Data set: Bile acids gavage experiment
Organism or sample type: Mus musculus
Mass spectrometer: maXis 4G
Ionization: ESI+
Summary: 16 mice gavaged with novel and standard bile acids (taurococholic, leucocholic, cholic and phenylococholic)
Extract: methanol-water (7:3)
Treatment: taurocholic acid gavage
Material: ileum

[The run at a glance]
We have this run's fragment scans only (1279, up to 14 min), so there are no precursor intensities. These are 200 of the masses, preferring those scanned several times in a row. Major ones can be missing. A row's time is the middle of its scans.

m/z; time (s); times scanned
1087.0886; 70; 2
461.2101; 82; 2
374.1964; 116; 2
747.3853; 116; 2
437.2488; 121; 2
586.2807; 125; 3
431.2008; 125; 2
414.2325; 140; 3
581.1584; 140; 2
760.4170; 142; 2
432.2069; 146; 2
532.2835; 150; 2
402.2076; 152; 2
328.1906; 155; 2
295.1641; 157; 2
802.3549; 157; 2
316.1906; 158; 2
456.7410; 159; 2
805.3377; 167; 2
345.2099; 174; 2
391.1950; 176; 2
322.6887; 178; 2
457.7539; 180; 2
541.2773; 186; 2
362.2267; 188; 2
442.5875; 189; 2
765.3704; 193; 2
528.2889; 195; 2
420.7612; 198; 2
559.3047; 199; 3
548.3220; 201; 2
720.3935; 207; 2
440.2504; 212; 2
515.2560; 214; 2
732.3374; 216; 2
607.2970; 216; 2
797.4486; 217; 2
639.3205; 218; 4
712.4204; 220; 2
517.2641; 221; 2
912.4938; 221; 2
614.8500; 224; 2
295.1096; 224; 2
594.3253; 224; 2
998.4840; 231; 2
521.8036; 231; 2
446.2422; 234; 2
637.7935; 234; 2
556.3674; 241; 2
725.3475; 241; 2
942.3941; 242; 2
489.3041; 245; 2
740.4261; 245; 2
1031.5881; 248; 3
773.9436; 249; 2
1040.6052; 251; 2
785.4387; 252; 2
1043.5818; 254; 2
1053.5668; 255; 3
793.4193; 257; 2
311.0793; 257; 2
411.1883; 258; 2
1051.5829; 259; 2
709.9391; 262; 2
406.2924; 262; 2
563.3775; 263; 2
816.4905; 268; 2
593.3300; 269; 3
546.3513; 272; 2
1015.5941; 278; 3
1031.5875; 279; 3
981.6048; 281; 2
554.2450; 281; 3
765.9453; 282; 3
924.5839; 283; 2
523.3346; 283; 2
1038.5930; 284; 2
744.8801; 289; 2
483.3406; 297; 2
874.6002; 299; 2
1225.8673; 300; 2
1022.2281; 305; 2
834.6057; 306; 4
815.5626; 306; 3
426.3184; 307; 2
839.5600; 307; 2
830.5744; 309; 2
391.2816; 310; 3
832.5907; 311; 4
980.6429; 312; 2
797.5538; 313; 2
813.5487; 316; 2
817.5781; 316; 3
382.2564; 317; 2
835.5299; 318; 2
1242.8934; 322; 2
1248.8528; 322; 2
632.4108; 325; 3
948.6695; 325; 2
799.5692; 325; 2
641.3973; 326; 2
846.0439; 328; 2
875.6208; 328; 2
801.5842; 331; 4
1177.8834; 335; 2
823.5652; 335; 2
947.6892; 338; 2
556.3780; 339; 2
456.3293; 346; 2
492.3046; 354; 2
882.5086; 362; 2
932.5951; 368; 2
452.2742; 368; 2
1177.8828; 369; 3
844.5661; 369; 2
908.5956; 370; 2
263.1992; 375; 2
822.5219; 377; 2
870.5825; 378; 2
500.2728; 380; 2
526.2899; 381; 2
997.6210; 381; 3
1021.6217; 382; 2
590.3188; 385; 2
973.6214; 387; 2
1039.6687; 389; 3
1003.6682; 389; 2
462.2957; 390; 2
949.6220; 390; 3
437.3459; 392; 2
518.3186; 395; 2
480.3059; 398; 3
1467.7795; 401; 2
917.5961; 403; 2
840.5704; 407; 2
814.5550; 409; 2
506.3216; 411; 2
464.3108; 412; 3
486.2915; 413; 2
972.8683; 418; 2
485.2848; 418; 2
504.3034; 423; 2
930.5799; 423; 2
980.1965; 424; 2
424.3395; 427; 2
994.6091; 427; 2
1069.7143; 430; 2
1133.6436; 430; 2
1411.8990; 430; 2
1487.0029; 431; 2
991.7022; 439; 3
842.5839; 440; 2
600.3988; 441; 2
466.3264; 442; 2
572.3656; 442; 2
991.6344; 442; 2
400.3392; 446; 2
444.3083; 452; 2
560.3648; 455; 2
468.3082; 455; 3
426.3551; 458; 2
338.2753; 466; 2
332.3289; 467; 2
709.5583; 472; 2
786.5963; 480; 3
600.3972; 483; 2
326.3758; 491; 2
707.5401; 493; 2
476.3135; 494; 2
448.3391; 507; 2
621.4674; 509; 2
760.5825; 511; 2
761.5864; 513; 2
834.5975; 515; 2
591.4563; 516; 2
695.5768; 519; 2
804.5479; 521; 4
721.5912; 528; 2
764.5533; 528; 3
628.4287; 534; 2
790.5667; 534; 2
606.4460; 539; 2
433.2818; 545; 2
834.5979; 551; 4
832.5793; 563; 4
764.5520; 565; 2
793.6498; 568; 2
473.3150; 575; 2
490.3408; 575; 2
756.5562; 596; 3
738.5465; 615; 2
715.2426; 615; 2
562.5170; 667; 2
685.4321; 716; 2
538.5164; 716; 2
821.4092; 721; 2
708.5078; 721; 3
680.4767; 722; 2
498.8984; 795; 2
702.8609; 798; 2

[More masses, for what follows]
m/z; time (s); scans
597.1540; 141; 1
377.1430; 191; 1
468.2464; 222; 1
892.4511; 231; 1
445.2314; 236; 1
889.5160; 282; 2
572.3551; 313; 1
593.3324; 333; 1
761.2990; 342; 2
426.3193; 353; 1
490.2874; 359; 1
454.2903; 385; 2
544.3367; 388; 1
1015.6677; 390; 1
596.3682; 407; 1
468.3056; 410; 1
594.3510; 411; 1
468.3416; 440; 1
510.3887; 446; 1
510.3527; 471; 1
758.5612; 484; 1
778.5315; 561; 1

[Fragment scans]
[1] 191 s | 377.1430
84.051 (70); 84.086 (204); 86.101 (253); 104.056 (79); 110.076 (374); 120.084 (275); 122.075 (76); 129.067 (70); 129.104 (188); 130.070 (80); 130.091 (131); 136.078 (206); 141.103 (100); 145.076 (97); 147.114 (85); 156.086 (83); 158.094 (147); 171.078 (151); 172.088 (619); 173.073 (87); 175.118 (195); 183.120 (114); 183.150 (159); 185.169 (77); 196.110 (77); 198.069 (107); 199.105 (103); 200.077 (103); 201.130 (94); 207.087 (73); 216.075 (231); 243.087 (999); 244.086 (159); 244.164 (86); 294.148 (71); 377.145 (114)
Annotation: [M+H]+ of C17H20N4O6; best candidate, uncertain: Riboflavin, Cc1cc2nc3c(=O)[nH]c(=O)nc-3n(CC(O)C(O)C(O)CO)c2cc1C. Class: Pteridines and derivatives.
Assigned peaks:
129.067: C5H9N2O2+
141.103: C7H13N2O+
145.076: C9H9N2+
172.088: C10H10N3+
175.118: C6H15N4O2+
198.069: C13H10O2+•
216.075: C8H12N2O5+•
243.087: C11H15O6+
244.086: C16H10N3+
377.145: C17H21N4O6+ (precursor)
Structure candidates for C17H20N4O6 [M+H]+, most likely first:
58% Riboflavin, Cc1cc2nc3c(=O)[nH]c(=O)nc-3n(CC(O)C(O)C(O)CO)c2cc1C
11% Cc1ccc2c(nc3c(=O)[nH]c(=O)nc-3n2CC(O)C(O)C(O)CO)c1C
31% something else

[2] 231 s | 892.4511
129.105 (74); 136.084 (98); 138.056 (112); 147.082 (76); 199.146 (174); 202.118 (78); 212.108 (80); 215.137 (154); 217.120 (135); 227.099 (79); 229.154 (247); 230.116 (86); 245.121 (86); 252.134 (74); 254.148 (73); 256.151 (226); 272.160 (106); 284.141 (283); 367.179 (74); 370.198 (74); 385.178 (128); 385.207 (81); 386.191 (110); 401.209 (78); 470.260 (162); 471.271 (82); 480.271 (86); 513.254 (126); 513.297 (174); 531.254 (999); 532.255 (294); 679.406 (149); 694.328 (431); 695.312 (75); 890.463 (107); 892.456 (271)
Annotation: Tentatively CC(C)C(N)C(=O)NC(C(=O)NC(Cc1ccc(O)cc1)C(=O)N1CCCC1C(=O)NC(Cc1c[nH]c2ccccc12)C(=O)NC(C(=O)NC(CCC(N)=O)C(=O)O)C(C)O)C(C)C or a related isomer (C44H61N9O11, [M+H]+).
Assigned peaks:
212.108: C14H14NO+
217.120: C10H13N6+
229.154: C11H21N2O3+
230.116: C10H12N7+
252.134: C12H18N3O3+
272.160: C12H22N3O4+
385.207: C16H33O10+
513.254: C18H37N6O11+
892.456: C44H62N9O11+ (precursor)
Structure candidates for C44H61N9O11 [M+H]+, most likely first:
40% CC(C)C(N)C(=O)NC(C(=O)NC(Cc1ccc(O)cc1)C(=O)N1CCCC1C(=O)NC(Cc1c[nH]c2ccccc12)C(=O)NC(C(=O)NC(CCC(N)=O)C(=O)O)C(C)O)C(C)C
5% CC(C)C(N)C(=O)NC(C(=O)NC(Cc1ccc(O)cc1)C(=O)N1CCCC1C(=O)NC(Cc1c[nH]c2ccccc12)C(=O)NC(C(=O)NC(CCC(=O)O)C(N)=O)C(C)O)C(C)C (in silico)
55% something else

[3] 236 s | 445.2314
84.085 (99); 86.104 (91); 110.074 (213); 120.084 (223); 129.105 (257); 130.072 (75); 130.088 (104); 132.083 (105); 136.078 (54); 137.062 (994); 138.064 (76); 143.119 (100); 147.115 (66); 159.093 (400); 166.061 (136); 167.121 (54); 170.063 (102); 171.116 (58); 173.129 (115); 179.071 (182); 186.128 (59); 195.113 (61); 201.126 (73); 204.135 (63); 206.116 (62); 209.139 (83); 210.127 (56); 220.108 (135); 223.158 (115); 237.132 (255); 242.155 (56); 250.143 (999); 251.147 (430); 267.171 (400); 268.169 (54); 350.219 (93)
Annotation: [M+H]+ of C24H32N2O6; best candidate, uncertain: JBIR-94, COc1cc(CCC(=O)NCCCCNC(=O)CCc2ccc(O)c(OC)c2)ccc1O.

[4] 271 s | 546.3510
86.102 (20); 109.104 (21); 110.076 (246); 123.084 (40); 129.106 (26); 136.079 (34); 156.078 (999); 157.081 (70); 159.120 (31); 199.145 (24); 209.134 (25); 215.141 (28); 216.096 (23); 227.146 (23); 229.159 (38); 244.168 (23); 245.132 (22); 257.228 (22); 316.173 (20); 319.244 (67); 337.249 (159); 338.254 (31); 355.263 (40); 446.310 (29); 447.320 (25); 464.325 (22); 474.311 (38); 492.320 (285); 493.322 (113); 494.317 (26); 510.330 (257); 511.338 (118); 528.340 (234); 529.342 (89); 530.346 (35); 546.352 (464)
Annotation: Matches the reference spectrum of His-CA. Formula C30H47N3O6, ion [M+H]+, structure CC(CCC(=O)NC(Cc1c[nH]cn1)C(=O)O)C1CCC2C3C(O)CC4CC(O)CCC4(C)C3CC(O)C12C.
Assigned peaks:
199.145: C10H19N2O2+
209.134: C16H17+
229.159: C16H21O+
319.244: C24H31+
337.249: C19H33N2O3+
355.263: C24H35O2+
474.311: C30H40N3O2+
492.320: C27H44N2O6+•
546.352: C30H48N3O6+ (precursor)

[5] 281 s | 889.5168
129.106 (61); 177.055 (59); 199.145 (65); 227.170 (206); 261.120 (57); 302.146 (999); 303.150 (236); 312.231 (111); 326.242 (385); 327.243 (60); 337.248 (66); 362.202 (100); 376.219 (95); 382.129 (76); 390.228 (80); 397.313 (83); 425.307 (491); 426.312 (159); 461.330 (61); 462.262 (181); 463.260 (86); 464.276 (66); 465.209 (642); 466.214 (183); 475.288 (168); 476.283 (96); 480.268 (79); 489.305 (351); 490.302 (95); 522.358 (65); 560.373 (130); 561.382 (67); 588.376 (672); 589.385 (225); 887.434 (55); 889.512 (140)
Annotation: Tentatively CC(C)CC(N)C(=O)NC(CC(C)C)C(=O)NC(C(=O)NC(C(=O)NC(Cc1ccc(O)cc1)C(=O)N1CCCC1C(=O)NC(Cc1c[nH]c2ccccc12)C(=O)O)C(C)C)C(C)C or a related isomer (C47H68N8O9, [M+H]+). Class: Polypeptides.
Assigned peaks:
177.055: C10H9O3+
199.145: C10H19N2O2+
326.242: C15H30N6O2+•
337.248: C19H33N2O3+
376.219: C15H30N5O6+
397.313: C16H41N6O5+
588.376: C31H50N5O6+
889.512: C47H69N8O9+ (precursor)

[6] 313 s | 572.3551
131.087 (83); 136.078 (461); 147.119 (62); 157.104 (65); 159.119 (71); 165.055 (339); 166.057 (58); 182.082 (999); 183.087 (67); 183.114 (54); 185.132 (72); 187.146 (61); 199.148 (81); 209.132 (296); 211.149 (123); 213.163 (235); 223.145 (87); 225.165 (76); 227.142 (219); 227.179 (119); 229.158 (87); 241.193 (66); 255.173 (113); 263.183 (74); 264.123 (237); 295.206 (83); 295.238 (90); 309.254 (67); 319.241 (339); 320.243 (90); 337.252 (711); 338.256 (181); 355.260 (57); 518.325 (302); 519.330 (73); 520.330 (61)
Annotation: Tyr-CA, C33H49NO7, [M+H]+, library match (level 2). SMILES CC(CCC(=O)NC(Cc1ccc(O)cc1)C(=O)O)C1CCC2C3C(O)CC4CC(O)CCC4(C)C3CC(O)C12C Stereochemistry is not determined.
Assigned peaks:
165.055: C9H9O3+ (piece *C(Cc1ccc(O)cc1)C(=O)O)
182.082: C9H12NO3+ (piece *NC(Cc1ccc(O)cc1)C(=O)O)
199.148: C15H19+
209.132: C16H17+
211.149: C16H19+
213.163: C16H21+
225.165: C17H21+
227.179: C17H23+
264.123: C14H18NO4+ (piece *C(C)CCC(=O)NC(Cc1ccc(O)cc1)C(=O)O)
295.206: C21H27O+
319.241: C24H31+
337.252: C24H33O+

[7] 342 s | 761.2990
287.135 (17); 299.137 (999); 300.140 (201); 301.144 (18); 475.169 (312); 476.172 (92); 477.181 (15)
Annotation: Tentatively Bilirubin glucuronide, C=CC1=C(C)C(=Cc2[nH]c(Cc3[nH]c(C=C4NC(=O)C(C)=C4C=C)c(C)c3CCC(=O)O)c(CCC(=O)OC3OC(C(=O)O)C(O)C(O)C3O)c2C)NC1=O or a related isomer (C39H44N4O12, [M+H]+). Class: Tetrapyrroles and derivatives.
Assigned peaks:
299.137: C14H21NO6+•
Structure candidates for C39H44N4O12 [M+H]+, most likely first:
23% Bilirubin glucuronide, C=CC1=C(C)C(=Cc2[nH]c(Cc3[nH]c(C=C4NC(=O)C(C)=C4C=C)c(C)c3CCC(=O)O)c(CCC(=O)OC3OC(C(=O)O)C(O)C(O)C3O)c2C)NC1=O
21% mono(glucosyluronic acid)bilirubin, C=CC1=C(C)C(=Cc2[nH]c(Cc3[nH]c(C=C4NC(=O)C(C)=C4C=C)c(C)c3CCC(=O)OC3OC(C(=O)O)C(O)C(O)C3O)c(CCC(=O)O)c2C)NC1=O
3% C=CC1=C(C)C(=Cc2[nH]c(Cc3[nH]c(C=C4NC(=O)C(C)=C4C=C)c(C)c3CCC(=O)O)c(CCC(=O)OC3C(O)C(O)OC(C(=O)O)C3O)c2C)NC1=O
3% C=CC1=C(C)C(=Cc2[nH]c(Cc3[nH]c(C=C4NC(=O)C(C)=C4C=C)c(C)c3CCC(=O)O)c(CCC(=O)OC3C(O)OC(C(=O)O)C(O)C3O)c2C)NC1=O
50% something else

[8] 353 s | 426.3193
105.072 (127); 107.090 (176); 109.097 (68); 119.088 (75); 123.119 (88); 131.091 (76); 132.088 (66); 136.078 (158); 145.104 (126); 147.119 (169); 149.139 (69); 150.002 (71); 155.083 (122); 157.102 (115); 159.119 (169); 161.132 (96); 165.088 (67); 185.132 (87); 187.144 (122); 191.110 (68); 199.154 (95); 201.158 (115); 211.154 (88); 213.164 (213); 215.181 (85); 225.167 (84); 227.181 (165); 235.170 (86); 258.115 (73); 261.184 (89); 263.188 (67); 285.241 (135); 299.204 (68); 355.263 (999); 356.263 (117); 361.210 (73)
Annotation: Tentatively cholic acid, CC(CCC(=O)O)C1CCC2C3C(O)CC4CC(O)CCC4(C)C3CC(O)C12C or a related isomer (C24H40O5, [M+NH4]+).

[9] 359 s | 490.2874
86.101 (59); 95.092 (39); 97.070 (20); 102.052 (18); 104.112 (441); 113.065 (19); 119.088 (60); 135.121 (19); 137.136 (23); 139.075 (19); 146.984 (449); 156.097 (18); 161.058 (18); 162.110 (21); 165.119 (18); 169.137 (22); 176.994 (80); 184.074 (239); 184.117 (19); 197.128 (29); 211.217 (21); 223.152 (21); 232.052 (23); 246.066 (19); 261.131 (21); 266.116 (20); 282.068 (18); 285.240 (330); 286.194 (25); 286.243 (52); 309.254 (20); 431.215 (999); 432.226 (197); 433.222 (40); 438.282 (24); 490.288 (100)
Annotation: Tentatively the lipid LPC 14:0 (C22H46NO7P, [M+Na]+).

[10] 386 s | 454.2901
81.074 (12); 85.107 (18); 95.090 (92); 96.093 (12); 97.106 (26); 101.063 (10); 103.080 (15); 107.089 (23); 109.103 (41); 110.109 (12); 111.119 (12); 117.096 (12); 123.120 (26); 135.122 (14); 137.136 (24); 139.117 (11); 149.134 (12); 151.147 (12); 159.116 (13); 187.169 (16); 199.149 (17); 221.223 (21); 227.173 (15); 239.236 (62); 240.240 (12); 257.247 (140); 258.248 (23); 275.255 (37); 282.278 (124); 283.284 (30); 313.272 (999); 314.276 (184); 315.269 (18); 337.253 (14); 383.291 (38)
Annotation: Fragments are those of a lysophosphatidylethanolamine. Mass fits LPE 16:0, C21H44NO7P, as [M+H]+. The spectrum gives chain length, not branching or attachment site.
Assigned peaks:
257.247: C16H33O2+
282.278: C18H36NO+

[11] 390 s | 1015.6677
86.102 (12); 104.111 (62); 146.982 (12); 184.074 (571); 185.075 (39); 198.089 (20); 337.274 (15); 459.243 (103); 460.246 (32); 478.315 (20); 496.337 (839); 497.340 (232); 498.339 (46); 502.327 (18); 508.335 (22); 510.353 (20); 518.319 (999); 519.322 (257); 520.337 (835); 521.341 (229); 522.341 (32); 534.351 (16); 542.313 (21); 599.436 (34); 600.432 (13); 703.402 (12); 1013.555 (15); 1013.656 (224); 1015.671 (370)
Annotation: Tentatively the lipid LPC 17:1 (C25H50NO7P, [2M+H]+). Another ion of the same compound would help confirm this.
Assigned peaks:
184.074: C5H15NO4P+
1015.671: C50H101N2O14P2+ (precursor)

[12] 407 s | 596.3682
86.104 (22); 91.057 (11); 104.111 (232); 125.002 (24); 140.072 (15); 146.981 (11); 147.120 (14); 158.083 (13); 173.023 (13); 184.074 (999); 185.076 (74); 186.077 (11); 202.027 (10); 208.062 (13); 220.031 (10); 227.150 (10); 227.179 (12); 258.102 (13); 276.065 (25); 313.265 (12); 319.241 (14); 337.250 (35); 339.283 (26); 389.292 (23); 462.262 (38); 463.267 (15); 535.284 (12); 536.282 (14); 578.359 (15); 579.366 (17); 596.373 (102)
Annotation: Lipid LPC 24:6 (C32H54NO7P, [M+H]+); chains and positions are not fixed.
Assigned peaks:
184.074: C5H15NO4P+
596.373: C32H55NO7P+ (precursor)

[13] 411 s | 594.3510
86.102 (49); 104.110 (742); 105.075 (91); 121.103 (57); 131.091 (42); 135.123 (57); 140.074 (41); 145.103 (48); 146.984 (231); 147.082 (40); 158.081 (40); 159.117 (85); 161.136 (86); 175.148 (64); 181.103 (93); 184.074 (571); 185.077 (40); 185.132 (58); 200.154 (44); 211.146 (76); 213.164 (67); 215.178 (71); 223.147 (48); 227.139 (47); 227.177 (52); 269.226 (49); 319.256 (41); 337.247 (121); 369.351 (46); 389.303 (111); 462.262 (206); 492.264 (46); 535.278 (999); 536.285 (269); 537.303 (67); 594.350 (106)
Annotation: Tentatively the lipid LPC 22:4 (C30H54NO7P, [M+Na]+).
Assigned peaks:
146.984: C4H4O4P+
158.081: C7H12NO3+
159.117: C12H15+
175.148: C13H19+
185.132: C14H17+
213.164: C16H21+
269.226: C20H29+
389.303: C23H42NaO3+
535.278: C27H45NaO7P+
594.350: C30H54NNaO7P+ (precursor)

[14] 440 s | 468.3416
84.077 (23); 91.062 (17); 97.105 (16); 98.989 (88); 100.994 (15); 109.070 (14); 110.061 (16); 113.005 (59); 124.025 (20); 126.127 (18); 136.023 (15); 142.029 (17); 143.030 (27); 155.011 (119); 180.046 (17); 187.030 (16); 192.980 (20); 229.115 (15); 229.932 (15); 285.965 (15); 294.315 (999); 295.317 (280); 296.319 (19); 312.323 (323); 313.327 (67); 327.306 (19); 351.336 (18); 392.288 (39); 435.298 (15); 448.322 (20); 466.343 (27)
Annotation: Tentatively the lipid LPE O-18:0 (C23H50NO6P, [M+H]+). A better scan would help confirm this.
Assigned peaks:
155.011: C3H8O5P+
294.315: C20H40N+

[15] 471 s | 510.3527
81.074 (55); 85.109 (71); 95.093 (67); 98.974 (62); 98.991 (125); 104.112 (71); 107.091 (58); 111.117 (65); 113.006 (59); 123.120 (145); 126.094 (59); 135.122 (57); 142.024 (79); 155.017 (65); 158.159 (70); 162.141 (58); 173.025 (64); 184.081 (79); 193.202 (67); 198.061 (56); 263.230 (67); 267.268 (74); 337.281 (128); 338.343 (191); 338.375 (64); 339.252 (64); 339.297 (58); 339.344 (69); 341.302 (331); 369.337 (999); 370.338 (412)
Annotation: Lipid: LPE 20:0 (C25H52NO7P, [M+H]+). Branching and the place of the chain on the backbone are not determined.
Assigned peaks:
111.117: C8H15+
267.268: C18H35O+
338.343: C22H44NO+
369.337: C23H45O3+

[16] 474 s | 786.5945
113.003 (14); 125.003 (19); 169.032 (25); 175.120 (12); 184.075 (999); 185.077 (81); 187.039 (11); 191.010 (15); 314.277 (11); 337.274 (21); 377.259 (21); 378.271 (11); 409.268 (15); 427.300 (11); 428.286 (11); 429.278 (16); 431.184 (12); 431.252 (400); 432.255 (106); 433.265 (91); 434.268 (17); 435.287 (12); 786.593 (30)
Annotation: Fragments are those of a phosphatidylcholine. Mass fits PC 36:2, C44H84NO8P, as [M+H]+.
Assigned peaks:
184.075: C5H15NO4P+
786.593: C44H85NO8P+ (precursor)

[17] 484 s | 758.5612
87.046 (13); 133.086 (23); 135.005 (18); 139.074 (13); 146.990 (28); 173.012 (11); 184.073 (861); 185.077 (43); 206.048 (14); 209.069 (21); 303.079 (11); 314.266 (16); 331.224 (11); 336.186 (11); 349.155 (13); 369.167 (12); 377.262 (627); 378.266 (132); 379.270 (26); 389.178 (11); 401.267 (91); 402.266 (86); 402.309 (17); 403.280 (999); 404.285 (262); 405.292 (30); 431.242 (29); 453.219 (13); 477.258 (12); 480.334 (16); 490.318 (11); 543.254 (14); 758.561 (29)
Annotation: PC 34:2, C42H80NO8P, [M+H]+; phosphatidylcholine by its class-specific fragments. Only the total of carbons and double bonds is known.
Assigned peaks:
184.073: C5H15NO4P+
401.267: C18H42O7P+
402.266: C24H36NO4+

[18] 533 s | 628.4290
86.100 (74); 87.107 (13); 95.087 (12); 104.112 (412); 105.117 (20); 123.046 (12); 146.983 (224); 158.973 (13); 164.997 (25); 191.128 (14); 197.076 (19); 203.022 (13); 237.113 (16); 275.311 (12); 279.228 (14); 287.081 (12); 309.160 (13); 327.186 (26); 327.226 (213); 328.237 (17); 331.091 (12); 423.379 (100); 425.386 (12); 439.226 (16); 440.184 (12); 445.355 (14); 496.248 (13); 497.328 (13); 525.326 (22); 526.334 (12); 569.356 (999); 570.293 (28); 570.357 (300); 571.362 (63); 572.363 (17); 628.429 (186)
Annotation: Likely the lipid LPC 24:1 (C32H64NO7P, [M+Na]+).
Assigned peaks:
146.983: C2H5NaO4P+
569.356: C29H55NaO7P+
628.429: C32H64NNaO7P+ (precursor)

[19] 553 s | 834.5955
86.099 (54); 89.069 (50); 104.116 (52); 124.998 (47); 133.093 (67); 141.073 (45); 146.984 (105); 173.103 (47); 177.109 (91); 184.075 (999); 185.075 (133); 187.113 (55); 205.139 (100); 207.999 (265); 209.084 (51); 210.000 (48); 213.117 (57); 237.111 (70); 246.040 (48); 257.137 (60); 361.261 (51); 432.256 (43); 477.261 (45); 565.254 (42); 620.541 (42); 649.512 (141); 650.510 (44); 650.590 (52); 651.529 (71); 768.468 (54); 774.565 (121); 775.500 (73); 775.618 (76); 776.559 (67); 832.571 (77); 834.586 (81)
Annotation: Lipid PC 40:6 (C48H84NO8P, [M+H]+); chains and positions are not fixed.
Assigned peaks:
146.984: C4H4O4P+
184.075: C12H10NO+
187.113: C13H15O+
246.040: C12H8NO5+
432.256: C28H34NO3+
477.261: C23H42O8P+
650.590: C44H76NO2+
776.559: C45H79NO7P+

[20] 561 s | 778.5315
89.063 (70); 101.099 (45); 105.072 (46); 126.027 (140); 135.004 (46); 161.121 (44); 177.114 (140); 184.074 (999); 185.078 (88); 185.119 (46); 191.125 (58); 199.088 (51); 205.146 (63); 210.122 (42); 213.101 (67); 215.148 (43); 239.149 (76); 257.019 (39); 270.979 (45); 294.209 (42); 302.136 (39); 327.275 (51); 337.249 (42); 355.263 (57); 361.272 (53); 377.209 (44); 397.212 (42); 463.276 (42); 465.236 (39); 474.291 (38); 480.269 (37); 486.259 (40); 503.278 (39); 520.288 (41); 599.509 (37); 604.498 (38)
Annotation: phosphatidylcholine; PC 36:6; C44H76NO8P; [M+H]+.
Assigned peaks:
184.074: C5H15NO4P+
337.249: C17H38O4P+
377.209: C18H34O6P+

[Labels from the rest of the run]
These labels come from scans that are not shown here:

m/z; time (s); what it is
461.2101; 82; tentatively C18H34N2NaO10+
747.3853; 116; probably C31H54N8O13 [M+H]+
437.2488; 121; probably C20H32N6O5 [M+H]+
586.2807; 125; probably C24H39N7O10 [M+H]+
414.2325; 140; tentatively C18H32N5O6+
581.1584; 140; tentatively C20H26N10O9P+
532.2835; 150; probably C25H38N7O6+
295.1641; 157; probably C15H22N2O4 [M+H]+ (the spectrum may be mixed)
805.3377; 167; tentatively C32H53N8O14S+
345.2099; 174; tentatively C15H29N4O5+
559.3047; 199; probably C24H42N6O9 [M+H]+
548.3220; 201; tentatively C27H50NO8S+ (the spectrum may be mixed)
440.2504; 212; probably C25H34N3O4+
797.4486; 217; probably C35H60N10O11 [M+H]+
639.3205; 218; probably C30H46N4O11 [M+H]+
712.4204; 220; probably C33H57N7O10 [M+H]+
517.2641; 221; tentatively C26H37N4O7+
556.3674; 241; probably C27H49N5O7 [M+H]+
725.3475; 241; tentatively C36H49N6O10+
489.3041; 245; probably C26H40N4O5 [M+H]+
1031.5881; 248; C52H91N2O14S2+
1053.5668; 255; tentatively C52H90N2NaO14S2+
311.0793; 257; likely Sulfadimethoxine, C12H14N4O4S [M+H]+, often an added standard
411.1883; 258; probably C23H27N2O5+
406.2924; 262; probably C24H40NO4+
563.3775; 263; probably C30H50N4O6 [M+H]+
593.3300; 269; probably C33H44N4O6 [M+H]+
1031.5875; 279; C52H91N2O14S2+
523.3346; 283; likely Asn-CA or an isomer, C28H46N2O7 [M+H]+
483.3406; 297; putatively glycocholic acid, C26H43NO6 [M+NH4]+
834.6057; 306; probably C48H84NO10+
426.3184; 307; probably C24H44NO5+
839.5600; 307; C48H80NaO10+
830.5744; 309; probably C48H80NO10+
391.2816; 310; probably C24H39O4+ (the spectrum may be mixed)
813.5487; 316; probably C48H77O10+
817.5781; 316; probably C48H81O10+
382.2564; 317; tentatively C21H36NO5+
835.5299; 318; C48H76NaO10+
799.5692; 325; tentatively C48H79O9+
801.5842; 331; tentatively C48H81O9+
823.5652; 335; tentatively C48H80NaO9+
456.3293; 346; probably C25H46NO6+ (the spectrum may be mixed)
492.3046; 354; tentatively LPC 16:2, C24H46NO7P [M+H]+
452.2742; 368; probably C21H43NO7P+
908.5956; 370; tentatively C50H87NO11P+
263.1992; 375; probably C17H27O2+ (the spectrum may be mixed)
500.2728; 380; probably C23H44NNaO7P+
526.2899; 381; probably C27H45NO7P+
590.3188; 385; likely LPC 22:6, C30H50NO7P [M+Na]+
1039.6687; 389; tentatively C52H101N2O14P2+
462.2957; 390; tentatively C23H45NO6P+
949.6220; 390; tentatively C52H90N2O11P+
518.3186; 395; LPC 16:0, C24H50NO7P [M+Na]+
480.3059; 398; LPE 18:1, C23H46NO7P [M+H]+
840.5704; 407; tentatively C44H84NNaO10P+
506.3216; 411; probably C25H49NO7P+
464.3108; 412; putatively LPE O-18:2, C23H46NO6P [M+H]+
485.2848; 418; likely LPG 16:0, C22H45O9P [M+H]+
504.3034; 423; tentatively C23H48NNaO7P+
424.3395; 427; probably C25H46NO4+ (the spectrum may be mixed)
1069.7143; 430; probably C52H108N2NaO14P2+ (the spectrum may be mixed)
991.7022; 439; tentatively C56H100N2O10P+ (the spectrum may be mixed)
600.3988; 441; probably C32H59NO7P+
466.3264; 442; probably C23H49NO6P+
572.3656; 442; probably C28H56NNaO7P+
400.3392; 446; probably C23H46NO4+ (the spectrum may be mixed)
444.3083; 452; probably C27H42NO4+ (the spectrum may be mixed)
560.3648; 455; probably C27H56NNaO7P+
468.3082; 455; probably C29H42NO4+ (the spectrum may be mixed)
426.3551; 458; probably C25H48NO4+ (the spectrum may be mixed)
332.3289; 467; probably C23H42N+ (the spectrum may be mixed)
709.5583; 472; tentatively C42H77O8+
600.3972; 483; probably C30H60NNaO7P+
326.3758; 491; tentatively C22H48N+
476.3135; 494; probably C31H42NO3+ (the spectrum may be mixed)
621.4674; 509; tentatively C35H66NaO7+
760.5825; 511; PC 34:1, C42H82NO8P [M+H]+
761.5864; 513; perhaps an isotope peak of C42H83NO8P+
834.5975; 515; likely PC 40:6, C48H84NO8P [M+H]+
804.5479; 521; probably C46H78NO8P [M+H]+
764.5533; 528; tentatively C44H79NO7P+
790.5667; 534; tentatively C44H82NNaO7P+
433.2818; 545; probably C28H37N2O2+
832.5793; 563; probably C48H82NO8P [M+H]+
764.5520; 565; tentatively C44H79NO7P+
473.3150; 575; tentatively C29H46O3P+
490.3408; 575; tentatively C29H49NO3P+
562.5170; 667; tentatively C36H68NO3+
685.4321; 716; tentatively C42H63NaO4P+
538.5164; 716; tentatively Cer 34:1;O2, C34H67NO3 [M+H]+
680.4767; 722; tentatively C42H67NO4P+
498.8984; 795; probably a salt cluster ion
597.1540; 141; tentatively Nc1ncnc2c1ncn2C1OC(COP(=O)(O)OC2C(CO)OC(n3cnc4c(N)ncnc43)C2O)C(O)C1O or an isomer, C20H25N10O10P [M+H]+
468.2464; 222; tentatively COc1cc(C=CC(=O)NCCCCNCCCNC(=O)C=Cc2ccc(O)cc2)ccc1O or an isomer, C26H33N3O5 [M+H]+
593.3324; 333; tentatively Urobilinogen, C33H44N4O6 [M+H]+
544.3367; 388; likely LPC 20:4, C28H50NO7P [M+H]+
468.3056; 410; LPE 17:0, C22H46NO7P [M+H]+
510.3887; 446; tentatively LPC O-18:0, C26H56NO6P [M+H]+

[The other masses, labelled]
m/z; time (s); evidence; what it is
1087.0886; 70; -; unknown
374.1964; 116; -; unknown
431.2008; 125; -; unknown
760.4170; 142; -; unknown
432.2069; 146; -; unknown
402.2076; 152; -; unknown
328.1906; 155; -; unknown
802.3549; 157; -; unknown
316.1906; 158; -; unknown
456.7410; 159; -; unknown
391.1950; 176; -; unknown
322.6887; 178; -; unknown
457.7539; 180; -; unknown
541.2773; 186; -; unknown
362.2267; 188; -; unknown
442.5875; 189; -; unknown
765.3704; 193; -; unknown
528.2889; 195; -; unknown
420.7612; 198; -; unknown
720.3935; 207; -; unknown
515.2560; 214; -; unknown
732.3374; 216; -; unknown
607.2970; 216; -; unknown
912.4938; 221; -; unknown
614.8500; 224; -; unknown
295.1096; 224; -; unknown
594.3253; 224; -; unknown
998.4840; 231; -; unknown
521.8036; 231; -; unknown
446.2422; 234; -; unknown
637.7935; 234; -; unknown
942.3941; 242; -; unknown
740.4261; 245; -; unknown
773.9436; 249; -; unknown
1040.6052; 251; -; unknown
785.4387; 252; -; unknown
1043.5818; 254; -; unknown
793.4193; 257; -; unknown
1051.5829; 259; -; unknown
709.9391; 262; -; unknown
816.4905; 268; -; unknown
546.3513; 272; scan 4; putatively His-CA, C30H47N3O6 [M+H]+
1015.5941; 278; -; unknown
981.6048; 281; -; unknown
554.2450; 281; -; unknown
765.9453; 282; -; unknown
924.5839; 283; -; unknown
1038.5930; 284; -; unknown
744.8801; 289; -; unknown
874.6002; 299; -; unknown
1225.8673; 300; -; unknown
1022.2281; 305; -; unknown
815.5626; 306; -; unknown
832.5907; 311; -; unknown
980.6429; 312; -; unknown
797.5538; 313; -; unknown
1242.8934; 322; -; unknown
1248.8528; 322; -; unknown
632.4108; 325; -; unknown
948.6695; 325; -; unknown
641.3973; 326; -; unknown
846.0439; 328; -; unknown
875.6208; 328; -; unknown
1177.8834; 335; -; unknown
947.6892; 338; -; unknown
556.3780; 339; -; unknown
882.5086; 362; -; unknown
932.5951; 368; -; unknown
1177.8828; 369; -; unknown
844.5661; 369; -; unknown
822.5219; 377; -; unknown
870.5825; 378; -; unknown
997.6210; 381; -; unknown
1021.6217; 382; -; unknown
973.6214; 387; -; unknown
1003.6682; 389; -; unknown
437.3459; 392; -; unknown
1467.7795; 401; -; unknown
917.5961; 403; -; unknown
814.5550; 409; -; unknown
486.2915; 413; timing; probably [M+Na]+ of the molecule that gives 464.3108 (putatively LPE O-18:2)
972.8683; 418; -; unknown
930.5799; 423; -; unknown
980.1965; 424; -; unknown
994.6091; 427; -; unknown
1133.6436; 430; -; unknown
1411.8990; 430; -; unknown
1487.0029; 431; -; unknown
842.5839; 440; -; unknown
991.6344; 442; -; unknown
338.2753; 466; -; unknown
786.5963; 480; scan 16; PC 36:2, C44H84NO8P [M+H]+
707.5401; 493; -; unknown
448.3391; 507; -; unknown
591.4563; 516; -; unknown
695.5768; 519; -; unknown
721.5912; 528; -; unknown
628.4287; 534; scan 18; likely LPC 24:1, C32H64NO7P [M+Na]+
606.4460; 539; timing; probably [M+H]+ of the molecule that gives 628.4287 (likely LPC 24:1)
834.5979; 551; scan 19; PC 40:6, C48H84NO8P [M+H]+
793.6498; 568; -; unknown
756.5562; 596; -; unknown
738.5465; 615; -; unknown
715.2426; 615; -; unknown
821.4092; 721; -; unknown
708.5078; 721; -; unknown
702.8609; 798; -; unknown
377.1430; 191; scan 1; tentatively Riboflavin, C17H20N4O6 [M+H]+
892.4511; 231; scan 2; tentatively CC(C)C(N)C(=O)NC(C(=O)NC(Cc1ccc(O)cc1)C(=O)N1CCCC1C(=O)NC(Cc1c[nH]c2ccccc12)C(=O)NC(C(=O)NC(CCC(N)=O)C(=O)O)C(C)O)C(C)C or an isomer, C44H61N9O11 [M+H]+
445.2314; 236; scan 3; tentatively JBIR-94, C24H32N2O6 [M+H]+
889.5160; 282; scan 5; tentatively CC(C)CC(N)C(=O)NC(CC(C)C)C(=O)NC(C(=O)NC(C(=O)NC(Cc1ccc(O)cc1)C(=O)N1CCCC1C(=O)NC(Cc1c[nH]c2ccccc12)C(=O)O)C(C)C)C(C)C or an isomer, C47H68N8O9 [M+H]+
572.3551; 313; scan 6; putatively Tyr-CA, C33H49NO7 [M+H]+
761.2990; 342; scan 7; tentatively Bilirubin glucuronide or an isomer, C39H44N4O12 [M+H]+
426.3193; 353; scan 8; tentatively cholic acid or an isomer, C24H40O5 [M+NH4]+
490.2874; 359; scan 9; tentatively LPC 14:0, C22H46NO7P [M+Na]+
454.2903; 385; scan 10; LPE 16:0, C21H44NO7P [M+H]+
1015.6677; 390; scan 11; tentatively LPC 17:1, C25H50NO7P [2M+H]+
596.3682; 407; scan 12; LPC 24:6, C32H54NO7P [M+H]+
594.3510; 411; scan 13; tentatively LPC 22:4, C30H54NO7P [M+Na]+
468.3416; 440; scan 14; tentatively LPE O-18:0, C23H50NO6P [M+H]+
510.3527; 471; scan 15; LPE 20:0, C25H52NO7P [M+H]+
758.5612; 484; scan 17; PC 34:2, C42H80NO8P [M+H]+
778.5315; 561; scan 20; PC 36:6, C44H76NO8P [M+H]+

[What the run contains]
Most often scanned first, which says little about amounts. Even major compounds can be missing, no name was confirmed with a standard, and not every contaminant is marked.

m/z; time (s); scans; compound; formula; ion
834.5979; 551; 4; PC 40:6; C48H84NO8P; [M+H]+
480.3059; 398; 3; LPE 18:1; C23H46NO7P; [M+H]+
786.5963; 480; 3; PC 36:2; C44H84NO8P; [M+H]+
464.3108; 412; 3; putatively LPE O-18:2; C23H46NO6P; [M+H]+
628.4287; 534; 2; likely LPC 24:1; C32H64NO7P; [M+Na]+
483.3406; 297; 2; putatively glycocholic acid; C26H43NO6; [M+NH4]+
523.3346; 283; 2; likely Asn-CA or an isomer; C28H46N2O7; [M+H]+
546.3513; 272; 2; putatively His-CA; C30H47N3O6; [M+H]+
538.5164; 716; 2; tentatively Cer 34:1;O2; C34H67NO3; [M+H]+
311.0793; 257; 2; likely Sulfadimethoxine, often an added standard; C12H14N4O4S; [M+H]+
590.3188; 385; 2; likely LPC 22:6; C30H50NO7P; [M+Na]+
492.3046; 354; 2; tentatively LPC 16:2; C24H46NO7P; [M+H]+
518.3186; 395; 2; LPC 16:0; C24H50NO7P; [M+Na]+
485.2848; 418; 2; likely LPG 16:0; C22H45O9P; [M+H]+
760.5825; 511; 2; PC 34:1; C42H82NO8P; [M+H]+
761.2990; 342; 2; tentatively Bilirubin glucuronide or an isomer; C39H44N4O12; [M+H]+
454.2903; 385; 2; LPE 16:0; C21H44NO7P; [M+H]+
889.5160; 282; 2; tentatively CC(C)CC(N)C(=O)NC(CC(C)C)C(=O)NC(C(=O)NC(C(=O)NC(Cc1ccc(O)cc1)C(=O)N1CCCC1C(=O)NC(Cc1c[nH]c2ccccc12)C(=O)O)C(C)C)C(C)C or an isomer; C47H68N8O9; [M+H]+
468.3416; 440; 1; tentatively LPE O-18:0; C23H50NO6P; [M+H]+
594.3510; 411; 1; tentatively LPC 22:4; C30H54NO7P; [M+Na]+
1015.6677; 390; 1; tentatively LPC 17:1; C25H50NO7P; [2M+H]+
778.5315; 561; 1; PC 36:6; C44H76NO8P; [M+H]+
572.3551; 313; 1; putatively Tyr-CA; C33H49NO7; [M+H]+
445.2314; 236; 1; tentatively JBIR-94; C24H32N2O6; [M+H]+
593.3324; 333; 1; tentatively Urobilinogen; C33H44N4O6; [M+H]+
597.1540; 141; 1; tentatively Nc1ncnc2c1ncn2C1OC(COP(=O)(O)OC2C(CO)OC(n3cnc4c(N)ncnc43)C2O)C(O)C1O or an isomer; C20H25N10O10P; [M+H]+
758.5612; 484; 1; PC 34:2; C42H80NO8P; [M+H]+
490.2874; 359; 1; tentatively LPC 14:0; C22H46NO7P; [M+Na]+
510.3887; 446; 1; tentatively LPC O-18:0; C26H56NO6P; [M+H]+
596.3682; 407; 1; LPC 24:6; C32H54NO7P; [M+H]+
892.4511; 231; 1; tentatively CC(C)C(N)C(=O)NC(C(=O)NC(Cc1ccc(O)cc1)C(=O)N1CCCC1C(=O)NC(Cc1c[nH]c2ccccc12)C(=O)NC(C(=O)NC(CCC(N)=O)C(=O)O)C(C)O)C(C)C or an isomer; C44H61N9O11; [M+H]+
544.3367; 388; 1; likely LPC 20:4; C28H50NO7P; [M+H]+
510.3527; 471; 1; LPE 20:0; C25H52NO7P; [M+H]+
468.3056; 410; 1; LPE 17:0; C22H46NO7P; [M+H]+
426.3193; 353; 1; tentatively cholic acid or an isomer; C24H40O5; [M+NH4]+
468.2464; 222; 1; tentatively COc1cc(C=CC(=O)NCCCCNCCCNC(=O)C=Cc2ccc(O)cc2)ccc1O or an isomer; C26H33N3O5; [M+H]+
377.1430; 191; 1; tentatively Riboflavin; C17H20N4O6; [M+H]+